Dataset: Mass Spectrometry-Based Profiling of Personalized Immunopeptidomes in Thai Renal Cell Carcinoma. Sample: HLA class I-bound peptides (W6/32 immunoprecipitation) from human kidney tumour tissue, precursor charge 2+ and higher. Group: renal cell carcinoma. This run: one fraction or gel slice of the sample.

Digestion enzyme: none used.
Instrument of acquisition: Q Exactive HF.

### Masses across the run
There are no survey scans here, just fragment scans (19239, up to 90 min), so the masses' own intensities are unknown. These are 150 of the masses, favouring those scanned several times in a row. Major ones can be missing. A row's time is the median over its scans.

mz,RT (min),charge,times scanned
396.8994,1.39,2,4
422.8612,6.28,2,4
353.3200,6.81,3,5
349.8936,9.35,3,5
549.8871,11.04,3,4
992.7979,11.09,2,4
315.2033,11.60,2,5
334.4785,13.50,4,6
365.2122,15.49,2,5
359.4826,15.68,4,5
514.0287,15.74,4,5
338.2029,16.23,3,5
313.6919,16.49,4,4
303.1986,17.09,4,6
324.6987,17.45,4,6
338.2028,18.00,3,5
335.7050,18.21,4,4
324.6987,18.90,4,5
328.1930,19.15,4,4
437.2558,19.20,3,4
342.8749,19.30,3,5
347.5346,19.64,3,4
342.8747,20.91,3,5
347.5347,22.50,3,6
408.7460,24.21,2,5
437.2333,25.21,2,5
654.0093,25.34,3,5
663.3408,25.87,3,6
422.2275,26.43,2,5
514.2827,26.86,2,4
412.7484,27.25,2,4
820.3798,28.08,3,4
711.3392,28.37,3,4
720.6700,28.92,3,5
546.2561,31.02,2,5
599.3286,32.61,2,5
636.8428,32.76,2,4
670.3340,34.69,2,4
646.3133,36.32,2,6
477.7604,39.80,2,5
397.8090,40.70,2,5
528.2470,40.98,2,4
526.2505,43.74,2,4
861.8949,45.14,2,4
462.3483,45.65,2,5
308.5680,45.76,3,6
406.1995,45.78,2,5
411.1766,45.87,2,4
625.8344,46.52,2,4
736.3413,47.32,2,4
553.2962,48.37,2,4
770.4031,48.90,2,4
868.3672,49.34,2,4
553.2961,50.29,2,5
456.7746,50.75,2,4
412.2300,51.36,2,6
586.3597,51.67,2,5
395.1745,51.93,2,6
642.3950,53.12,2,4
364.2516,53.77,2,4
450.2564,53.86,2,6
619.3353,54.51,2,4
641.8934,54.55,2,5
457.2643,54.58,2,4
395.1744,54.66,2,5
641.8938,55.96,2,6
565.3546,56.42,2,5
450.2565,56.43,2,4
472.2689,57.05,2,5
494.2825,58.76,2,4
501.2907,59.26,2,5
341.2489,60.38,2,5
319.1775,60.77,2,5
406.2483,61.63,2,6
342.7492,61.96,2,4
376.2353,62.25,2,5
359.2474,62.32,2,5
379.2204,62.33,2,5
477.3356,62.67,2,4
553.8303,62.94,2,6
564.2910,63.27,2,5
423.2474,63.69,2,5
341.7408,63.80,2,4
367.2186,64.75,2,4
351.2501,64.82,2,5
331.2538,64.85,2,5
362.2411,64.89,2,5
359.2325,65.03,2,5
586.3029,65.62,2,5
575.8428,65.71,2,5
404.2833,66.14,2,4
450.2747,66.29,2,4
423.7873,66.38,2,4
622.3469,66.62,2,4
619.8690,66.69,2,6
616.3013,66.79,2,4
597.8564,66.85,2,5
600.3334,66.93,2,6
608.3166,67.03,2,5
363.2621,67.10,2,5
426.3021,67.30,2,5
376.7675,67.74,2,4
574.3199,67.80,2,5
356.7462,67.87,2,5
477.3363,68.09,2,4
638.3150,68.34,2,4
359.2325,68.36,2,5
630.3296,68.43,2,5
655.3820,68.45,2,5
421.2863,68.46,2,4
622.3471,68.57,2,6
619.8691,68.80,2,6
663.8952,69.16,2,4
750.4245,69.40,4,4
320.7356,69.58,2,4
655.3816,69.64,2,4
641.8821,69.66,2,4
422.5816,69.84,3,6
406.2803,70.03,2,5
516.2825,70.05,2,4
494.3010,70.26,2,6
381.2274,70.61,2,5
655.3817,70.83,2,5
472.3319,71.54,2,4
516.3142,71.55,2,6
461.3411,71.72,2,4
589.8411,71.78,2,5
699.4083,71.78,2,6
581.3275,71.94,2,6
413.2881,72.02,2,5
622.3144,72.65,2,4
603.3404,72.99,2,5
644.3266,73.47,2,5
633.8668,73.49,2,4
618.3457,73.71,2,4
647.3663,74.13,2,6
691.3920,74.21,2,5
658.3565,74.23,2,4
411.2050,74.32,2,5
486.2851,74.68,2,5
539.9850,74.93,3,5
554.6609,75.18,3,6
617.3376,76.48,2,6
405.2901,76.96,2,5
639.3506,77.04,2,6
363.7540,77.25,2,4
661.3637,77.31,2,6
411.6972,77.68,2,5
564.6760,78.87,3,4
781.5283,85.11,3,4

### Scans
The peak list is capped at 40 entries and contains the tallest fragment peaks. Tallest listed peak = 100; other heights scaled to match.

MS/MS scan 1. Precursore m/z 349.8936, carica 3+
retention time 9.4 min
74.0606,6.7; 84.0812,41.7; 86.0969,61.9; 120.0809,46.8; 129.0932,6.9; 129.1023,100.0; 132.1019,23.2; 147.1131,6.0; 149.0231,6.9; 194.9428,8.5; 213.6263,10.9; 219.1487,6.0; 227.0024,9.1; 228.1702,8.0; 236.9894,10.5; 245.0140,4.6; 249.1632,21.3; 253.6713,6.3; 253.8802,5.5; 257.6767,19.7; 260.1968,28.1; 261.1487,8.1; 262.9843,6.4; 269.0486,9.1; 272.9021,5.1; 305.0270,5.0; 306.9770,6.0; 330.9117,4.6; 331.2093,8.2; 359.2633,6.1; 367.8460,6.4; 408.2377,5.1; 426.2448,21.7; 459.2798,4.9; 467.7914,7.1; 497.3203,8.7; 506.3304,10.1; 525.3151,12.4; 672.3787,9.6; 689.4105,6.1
Peak identities: {"immonium L/I": 86.0969, "immonium F": 120.0809, "immonium K-NH3": 84.0812, "y2+": 260.1968, "y1+": 132.1019, "b4-NH3+": 426.2448, "b5-NH3+": 525.3151, "b4-NH3++": 213.6263, "y4+": 506.3304, "b6-NH3+": 672.3787, "internal-VK": 228.1702, "y4++": 253.6713, "y3+": 359.2633, "b6+": 689.4105}
Top hit: KRASVFVKL
Assignment confidence: 0.99
Close rivals: n/a

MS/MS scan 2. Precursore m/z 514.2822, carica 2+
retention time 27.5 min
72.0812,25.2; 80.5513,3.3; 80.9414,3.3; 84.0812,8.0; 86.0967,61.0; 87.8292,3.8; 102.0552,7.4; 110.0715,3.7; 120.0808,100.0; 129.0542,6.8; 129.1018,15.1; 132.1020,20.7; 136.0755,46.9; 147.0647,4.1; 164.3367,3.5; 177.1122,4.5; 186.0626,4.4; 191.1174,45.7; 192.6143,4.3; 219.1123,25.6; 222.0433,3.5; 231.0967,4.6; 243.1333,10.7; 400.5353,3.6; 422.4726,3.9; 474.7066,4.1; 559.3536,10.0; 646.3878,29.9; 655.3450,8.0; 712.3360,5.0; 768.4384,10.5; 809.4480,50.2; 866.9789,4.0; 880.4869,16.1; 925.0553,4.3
Peak identities: {"immonium F": 120.0808, "immonium L/I": 86.0967, "y7+": 809.4480, "immonium Y": 136.0755, "a2+": 191.1174, "y6+": 646.3878, "b2+": 219.1123, "y1+": 132.1020, "y8+": 880.4869, "y5+": 559.3536, "b6+": 712.3360}
Top hit: FAYSSRIAI
Assignment confidence: 0.99
Close rivals: n/a

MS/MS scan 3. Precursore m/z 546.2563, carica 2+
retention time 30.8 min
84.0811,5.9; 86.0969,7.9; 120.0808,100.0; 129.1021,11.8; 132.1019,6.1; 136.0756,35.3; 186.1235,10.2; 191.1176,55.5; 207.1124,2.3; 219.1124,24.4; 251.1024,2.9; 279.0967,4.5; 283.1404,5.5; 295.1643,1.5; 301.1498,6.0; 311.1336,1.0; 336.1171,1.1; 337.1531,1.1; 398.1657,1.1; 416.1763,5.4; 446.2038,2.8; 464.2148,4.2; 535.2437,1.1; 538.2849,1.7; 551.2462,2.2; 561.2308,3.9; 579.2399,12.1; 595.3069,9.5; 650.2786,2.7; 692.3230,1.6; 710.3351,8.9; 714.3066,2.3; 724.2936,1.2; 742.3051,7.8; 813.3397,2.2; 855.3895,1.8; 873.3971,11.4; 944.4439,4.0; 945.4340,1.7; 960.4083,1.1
Peak identities: {"immonium F": 120.0808, "a2+": 191.1176, "immonium Y": 136.0756, "b2+": 219.1124, "y7+": 873.3971, "internal-GK": 186.1235, "y5+": 595.3069, "y6+": 710.3351, "immonium L/I": 86.0969, "y1+": 132.1019, "internal-DGK": 301.1498, "immonium K-NH3": 84.0811, "internal-DGKD": 416.1763, "internal-YD": 279.0967, "internal-YDGK": 464.2148, "internal-YD-CO": 251.1024, "y7-H2O+": 855.3895, "y4+": 538.2849, "y6-H2O+": 692.3230, "y2+": 295.1643, "internal-YDG": 336.1171, "b8+": 960.4083}
Top hit: FAYDGKDYL
Assignment confidence: 0.99
Close rivals: n/a

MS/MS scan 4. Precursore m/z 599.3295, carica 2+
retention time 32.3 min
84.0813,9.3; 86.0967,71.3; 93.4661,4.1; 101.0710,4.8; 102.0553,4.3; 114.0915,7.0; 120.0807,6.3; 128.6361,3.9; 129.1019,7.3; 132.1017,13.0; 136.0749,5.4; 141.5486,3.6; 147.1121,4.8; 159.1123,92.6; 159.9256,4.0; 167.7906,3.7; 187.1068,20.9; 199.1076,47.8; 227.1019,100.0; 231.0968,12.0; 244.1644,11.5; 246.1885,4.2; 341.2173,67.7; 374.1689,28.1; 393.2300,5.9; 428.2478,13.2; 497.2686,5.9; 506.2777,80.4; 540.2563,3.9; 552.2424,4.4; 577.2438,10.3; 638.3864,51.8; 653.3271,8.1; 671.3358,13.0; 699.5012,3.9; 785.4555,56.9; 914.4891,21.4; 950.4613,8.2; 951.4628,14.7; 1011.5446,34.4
Peak identities: {"internal-PE": 227.1019, "a2+": 159.1123, "y9++": 506.2777, "immonium L/I": 86.0967, "y3+": 341.2173, "y7+": 785.4555, "y6+": 638.3864, "internal-PE-CO": 199.1076, "y9+": 1011.5446, "internal-PEF": 374.1689, "y8+": 914.4891, "b2+": 187.1068, "y4+": 428.2478, "internal-PEFPLS": 671.3358, "y2+": 244.1644, "immonium K-NH3": 84.0813, "y1-H2O+": 129.1019, "immonium F": 120.0807, "y9-H2O++": 497.2686, "y7++": 393.2300, "y1+": 147.1121, "immonium E": 102.0553}
Top hit: SVPEFPLSPPK
Assignment confidence: 0.99
Close rivals: n/a

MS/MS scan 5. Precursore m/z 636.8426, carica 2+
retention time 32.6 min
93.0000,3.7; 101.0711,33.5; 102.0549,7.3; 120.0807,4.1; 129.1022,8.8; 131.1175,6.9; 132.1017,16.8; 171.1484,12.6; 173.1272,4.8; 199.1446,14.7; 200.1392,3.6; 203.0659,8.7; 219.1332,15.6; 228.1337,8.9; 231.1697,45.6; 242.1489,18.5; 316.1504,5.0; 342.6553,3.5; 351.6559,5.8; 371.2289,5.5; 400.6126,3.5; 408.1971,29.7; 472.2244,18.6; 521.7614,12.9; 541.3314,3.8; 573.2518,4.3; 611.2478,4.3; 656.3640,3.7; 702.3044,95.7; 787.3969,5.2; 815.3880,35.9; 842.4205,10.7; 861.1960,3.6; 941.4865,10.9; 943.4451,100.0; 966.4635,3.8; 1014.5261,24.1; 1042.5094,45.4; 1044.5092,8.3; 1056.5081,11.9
Peak identities: {"b8+": 943.4451, "b6+": 702.3044, "y2+": 231.1697, "b9+": 1042.5094, "b7+": 815.3880, "immonium Q": 101.0711, "b7++": 408.1971, "a9+": 1014.5261, "internal-IQ": 242.1489, "y1+": 132.1017, "internal-VV": 199.1446, "b9++": 521.7614, "internal-VV-CO": 171.1484, "internal-QV": 228.1337, "immonium E": 102.0549, "b6++": 351.6559, "a7+": 787.3969, "internal-QV-CO": 200.1392}
Top hit: READTEIQVVL
Assignment confidence: 0.99
Close rivals: n/a

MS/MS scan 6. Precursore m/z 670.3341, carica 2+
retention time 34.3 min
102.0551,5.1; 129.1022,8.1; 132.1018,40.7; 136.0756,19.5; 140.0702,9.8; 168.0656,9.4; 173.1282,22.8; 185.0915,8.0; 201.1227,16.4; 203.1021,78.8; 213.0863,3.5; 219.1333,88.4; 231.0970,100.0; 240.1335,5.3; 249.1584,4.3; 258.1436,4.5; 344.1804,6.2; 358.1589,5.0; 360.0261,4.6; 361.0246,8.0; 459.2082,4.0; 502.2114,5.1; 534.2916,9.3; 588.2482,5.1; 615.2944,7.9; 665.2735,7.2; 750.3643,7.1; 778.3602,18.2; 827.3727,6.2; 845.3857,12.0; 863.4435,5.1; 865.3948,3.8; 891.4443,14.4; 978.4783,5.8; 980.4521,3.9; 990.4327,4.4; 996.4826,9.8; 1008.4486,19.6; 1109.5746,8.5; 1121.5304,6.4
Peak identities: {"b2+": 231.0970, "y2+": 219.1333, "a2+": 203.1021, "y1+": 132.1018, "b8+": 1008.4486, "immonium Y": 136.0756, "y2-H2O+": 201.1227, "b7+": 845.3857, "y8+": 996.4826, "internal-KEYI": 534.2916, "y9+": 1109.5746, "b9+": 1121.5304, "b7-H2O+": 827.3727, "b3+": 344.1804, "y8-H2O+": 978.4783, "internal-EK-H2O": 240.1335, "internal-DEKE": 502.2114, "b5+": 588.2482, "y7-H2O+": 863.4435, "immonium E": 102.0551, "internal-EID": 358.1589, "internal-EK": 258.1436, "b8-H2O+": 990.4327, "b4+": 459.2082, "a8+": 980.4521, "b2-H2O+": 213.0863}
Top hit: TEIDEKEYISL
Assignment confidence: 0.99
Close rivals: n/a

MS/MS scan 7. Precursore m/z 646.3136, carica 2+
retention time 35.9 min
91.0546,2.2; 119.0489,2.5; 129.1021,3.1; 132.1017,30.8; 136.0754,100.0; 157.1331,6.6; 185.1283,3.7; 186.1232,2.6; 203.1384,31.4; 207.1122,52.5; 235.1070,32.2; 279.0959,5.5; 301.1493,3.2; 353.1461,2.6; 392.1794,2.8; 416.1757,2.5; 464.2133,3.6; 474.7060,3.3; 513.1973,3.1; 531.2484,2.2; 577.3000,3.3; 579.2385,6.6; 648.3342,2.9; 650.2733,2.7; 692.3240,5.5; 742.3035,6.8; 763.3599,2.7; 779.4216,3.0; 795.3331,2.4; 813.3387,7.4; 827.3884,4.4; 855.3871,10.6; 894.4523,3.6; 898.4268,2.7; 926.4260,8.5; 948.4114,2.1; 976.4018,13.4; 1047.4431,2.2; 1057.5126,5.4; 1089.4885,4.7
Peak identities: {"immonium Y": 136.0754, "a2+": 207.1122, "b2+": 235.1070, "y2+": 203.1384, "y1+": 132.1017, "b8+": 976.4018, "b7+": 813.3387, "internal-YD": 279.0959, "y9+": 1057.5126, "b9+": 1089.4885, "y2-H2O+": 185.1283, "y8+": 894.4523, "internal-YDGK": 464.2133, "internal-DGK": 301.1493, "b4+": 513.1973, "y7+": 779.4216, "internal-DYI": 392.1794, "internal-GK": 186.1232, "internal-DGKD": 416.1757, "b7-H2O+": 795.3331, "a8+": 948.4114}
Top hit: YAYDGKDYIAL
Assignment confidence: 0.50
Close rivals: YAYDGKDYLAL 0.50

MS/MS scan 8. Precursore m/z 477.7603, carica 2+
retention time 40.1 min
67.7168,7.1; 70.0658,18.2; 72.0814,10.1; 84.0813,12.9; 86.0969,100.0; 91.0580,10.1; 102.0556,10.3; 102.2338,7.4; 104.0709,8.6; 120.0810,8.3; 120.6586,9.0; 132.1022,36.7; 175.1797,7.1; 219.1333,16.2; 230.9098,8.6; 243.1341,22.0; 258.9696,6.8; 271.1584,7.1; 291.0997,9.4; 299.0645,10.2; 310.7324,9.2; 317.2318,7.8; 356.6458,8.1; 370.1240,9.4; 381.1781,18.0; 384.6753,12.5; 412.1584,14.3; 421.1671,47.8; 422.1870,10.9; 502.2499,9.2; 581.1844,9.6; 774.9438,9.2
Peak identities: {"immonium L/I": 86.0969, "y1+": 132.1022, "b2+": 243.1341, "immonium P": 70.0658, "internal-PPGE": 381.1781, "y2+": 219.1333, "immonium E": 102.0556, "y5+": 502.2499}
Top hit: IEIPPGESL
Assignment confidence: 0.65
Close rivals: LEAPPEVSL 0.20; LEPAPLDSL 0.10

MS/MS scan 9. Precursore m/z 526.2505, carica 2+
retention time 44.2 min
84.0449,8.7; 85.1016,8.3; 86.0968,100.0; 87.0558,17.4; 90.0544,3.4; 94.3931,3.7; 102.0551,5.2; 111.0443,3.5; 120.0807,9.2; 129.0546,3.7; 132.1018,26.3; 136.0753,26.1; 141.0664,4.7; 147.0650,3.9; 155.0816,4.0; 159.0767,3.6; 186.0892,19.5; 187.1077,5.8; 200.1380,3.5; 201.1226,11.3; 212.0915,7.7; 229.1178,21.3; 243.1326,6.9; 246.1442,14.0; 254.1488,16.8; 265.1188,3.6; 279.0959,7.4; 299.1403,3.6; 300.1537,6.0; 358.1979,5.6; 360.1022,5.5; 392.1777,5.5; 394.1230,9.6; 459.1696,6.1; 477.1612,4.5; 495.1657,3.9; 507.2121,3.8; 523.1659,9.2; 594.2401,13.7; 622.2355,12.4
Peak identities: {"immonium L/I": 86.0968, "y1+": 132.1018, "immonium Y": 136.0753, "b2+": 229.1178, "immonium N": 87.0558, "y2+": 246.1442, "a5+": 594.2401, "b5+": 622.2355, "a2+": 201.1226, "internal-DDY": 394.1230, "internal-EDDY": 523.1659, "immonium E-H2O": 84.0449, "internal-DY": 279.0959, "b4+": 459.1696, "y3-NH3+": 300.1537, "internal-DYI": 392.1777, "internal-EDD": 360.1022, "immonium E": 102.0551}
Top hit: VEDDYIANL
Assignment confidence: 0.99
Close rivals: n/a

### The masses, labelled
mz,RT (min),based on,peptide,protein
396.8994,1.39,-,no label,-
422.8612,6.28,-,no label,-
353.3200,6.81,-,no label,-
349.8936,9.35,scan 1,KRASVFVKL,ST13 (or a close relative)
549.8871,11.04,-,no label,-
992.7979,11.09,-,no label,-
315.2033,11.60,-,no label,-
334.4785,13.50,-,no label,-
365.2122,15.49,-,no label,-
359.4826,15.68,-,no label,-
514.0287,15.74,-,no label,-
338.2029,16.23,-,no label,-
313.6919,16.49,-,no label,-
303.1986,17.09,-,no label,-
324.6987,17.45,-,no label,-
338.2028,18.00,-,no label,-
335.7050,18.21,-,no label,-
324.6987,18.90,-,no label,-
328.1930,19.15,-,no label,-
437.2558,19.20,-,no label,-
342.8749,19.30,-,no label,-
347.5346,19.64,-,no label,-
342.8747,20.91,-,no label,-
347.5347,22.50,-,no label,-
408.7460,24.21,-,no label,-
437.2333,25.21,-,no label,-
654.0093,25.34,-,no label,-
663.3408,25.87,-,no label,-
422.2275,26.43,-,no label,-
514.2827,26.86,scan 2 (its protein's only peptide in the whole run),FAYSSRIAI,KLHL25 (rests on one peptide)
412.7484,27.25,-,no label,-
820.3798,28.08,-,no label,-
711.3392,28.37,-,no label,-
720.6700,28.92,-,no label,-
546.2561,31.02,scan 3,FAYDGKDYL,HLA-E
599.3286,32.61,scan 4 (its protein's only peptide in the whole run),SVPEFPLSPPK,STMN1 (rests on one peptide)
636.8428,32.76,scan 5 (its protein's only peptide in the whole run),READTEIQVVL,AMN (rests on one peptide)
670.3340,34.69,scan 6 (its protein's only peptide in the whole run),TEIDEKEYISL,PSME3 (rests on one peptide)
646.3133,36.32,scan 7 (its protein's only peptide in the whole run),YAYDGKDYIAL (I or L uncertain),HLA-B (or a close relative) (rests on one peptide)
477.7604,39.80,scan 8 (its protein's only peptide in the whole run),IEIPPGESL (uncertain),"JCAD, if the peptide is right (rests on one peptide)"
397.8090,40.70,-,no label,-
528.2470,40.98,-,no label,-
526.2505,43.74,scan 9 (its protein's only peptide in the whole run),VEDDYIANL,DNAJB12 (rests on one peptide)
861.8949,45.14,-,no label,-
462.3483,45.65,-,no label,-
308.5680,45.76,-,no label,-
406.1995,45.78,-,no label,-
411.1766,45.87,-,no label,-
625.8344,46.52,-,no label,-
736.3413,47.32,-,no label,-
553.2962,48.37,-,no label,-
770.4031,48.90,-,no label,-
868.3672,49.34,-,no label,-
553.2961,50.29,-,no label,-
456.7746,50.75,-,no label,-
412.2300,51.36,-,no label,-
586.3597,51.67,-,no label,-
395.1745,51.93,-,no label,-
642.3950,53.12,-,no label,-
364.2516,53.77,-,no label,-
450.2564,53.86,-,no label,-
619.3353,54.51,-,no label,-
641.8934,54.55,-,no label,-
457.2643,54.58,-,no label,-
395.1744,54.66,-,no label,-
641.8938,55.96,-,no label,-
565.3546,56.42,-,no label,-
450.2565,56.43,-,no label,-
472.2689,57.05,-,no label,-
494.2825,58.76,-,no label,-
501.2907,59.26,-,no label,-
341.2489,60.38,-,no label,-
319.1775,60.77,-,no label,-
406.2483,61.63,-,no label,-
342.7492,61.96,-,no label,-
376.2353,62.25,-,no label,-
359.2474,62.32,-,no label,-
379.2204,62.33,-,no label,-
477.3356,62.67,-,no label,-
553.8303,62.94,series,"probably an ethoxylated polymer, one of a series 44.026 Da apart in neutral mass",-
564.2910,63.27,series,"probably an ethoxylated polymer, one of a series 44.026 Da apart in neutral mass",-
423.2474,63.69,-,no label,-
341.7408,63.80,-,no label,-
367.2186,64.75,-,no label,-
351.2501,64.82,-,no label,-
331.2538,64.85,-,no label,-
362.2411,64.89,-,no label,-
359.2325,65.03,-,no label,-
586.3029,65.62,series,"probably an ethoxylated polymer, one of a series 44.026 Da apart in neutral mass",-
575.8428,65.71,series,"probably an ethoxylated polymer, one of a series 44.026 Da apart in neutral mass",-
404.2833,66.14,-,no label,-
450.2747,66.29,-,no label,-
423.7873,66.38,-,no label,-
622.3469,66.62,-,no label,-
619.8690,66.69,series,"probably an ethoxylated polymer, one of a series 44.026 Da apart in neutral mass",-
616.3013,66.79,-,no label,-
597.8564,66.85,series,"probably an ethoxylated polymer, one of a series 44.026 Da apart in neutral mass",-
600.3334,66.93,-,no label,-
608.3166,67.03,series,"probably an ethoxylated polymer, one of a series 44.026 Da apart in neutral mass",-
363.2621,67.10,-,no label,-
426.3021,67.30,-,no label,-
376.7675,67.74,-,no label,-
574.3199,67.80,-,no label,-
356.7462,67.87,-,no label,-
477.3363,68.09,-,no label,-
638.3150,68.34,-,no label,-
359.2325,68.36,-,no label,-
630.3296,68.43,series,"probably an ethoxylated polymer, one of a series 44.026 Da apart in neutral mass",-
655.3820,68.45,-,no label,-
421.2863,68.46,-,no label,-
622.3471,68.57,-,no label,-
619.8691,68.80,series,"probably an ethoxylated polymer, one of a series 44.026 Da apart in neutral mass",-
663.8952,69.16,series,"probably an ethoxylated polymer, one of a series 44.026 Da apart in neutral mass",-
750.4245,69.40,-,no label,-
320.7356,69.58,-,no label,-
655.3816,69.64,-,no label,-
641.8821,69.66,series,"probably an ethoxylated polymer, one of a series 44.026 Da apart in neutral mass",-
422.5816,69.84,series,"probably an ethoxylated polymer, one of a series 44.026 Da apart in neutral mass",-
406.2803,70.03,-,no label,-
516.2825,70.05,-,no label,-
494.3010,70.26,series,"probably an ethoxylated polymer, one of a series 44.026 Da apart in neutral mass",-
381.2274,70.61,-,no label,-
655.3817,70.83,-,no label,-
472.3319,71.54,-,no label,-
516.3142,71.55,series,"probably an ethoxylated polymer, one of a series 44.026 Da apart in neutral mass",-
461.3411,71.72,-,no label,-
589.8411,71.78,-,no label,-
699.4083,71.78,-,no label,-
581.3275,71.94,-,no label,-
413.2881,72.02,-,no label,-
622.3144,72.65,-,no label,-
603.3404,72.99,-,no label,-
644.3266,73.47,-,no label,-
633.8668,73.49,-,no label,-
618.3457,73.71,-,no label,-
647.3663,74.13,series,"probably an ethoxylated polymer, one of a series 44.026 Da apart in neutral mass",-
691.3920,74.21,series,"probably an ethoxylated polymer, one of a series 44.026 Da apart in neutral mass",-
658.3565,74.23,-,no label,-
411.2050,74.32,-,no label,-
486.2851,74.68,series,"probably an ethoxylated polymer, one of a series 44.026 Da apart in neutral mass",-
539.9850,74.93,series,"probably an ethoxylated polymer, one of a series 44.026 Da apart in neutral mass",-
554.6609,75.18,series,"probably an ethoxylated polymer, one of a series 44.026 Da apart in neutral mass",-
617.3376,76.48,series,"probably an ethoxylated polymer, one of a series 44.026 Da apart in neutral mass",-
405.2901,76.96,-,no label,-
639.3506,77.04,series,"probably an ethoxylated polymer, one of a series 44.026 Da apart in neutral mass",-
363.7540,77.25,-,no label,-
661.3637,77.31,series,"probably an ethoxylated polymer, one of a series 44.026 Da apart in neutral mass",-
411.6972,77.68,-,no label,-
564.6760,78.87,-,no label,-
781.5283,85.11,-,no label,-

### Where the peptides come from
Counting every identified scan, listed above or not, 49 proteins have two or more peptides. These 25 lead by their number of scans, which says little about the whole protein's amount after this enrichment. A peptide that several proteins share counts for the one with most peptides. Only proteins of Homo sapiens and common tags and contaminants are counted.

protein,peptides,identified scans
"Nesprin-2 (SYNE2, Q8WXH0)",4,15
"Neuroblast differentiation-associated protein AHNAK (AHNAK, Q09666)",8,11
"Junction plakoglobin (JUP, P14923)",3,7
"Myosin-9 (MYH9, P35579)",5,6
"Eukaryotic translation initiation factor 3 subunit C-like protein (EIF3CL, B5ME19) (or a close relative)",3,5
"Actin-related protein 2 (ACTR2, P61160)",2,5
"Albumin (ALB, P02768)",4,4
"HLA class II histocompatibility antigen, DP alpha 1 chain (HLA-DPA1, P20036)",3,4
"SWI/SNF-related matrix-associated actin-dependent regulator of chromatin subfamily A member 2 (SMARCA2, P51531)",3,4
"Talin-1 (TLN1, Q9Y490)",3,4
"Liprin-beta-1 (PPFIBP1, Q86W92)",3,4
"HLA class I histocompatibility antigen, alpha chain E (HLA-E, P13747)",3,4
"Complement C1q subcomponent subunit B (C1QB, P02746)",2,4
"General transcription factor II-I (GTF2I, P78347)",2,4
"E3 ubiquitin-protein ligase HECTD1 (HECTD1, Q9ULT8)",2,4
"Peptidyl-prolyl cis-trans isomerase FKBP9 (FKBP9, O95302)",3,3
"Microtubule-associated protein 4 (MAP4, P27816)",3,3
"Basement membrane-specific heparan sulfate proteoglycan core protein (HSPG2, P98160)",3,3
"Histone H4 (H4C1, P62805)",2,3
"Probable serine carboxypeptidase CPVL (CPVL, Q9H3G5)",2,3
"Hsc70-interacting protein (ST13, P50502)",2,3
"Heat shock protein HSP 90-beta (HSP90AB1, P08238)",2,3
"AP-3 complex subunit delta-1 (AP3D1, O14617)",2,3
"GA-binding protein alpha chain (GABPA, Q06546)",2,3
"Nestin (NES, P48681)",2,3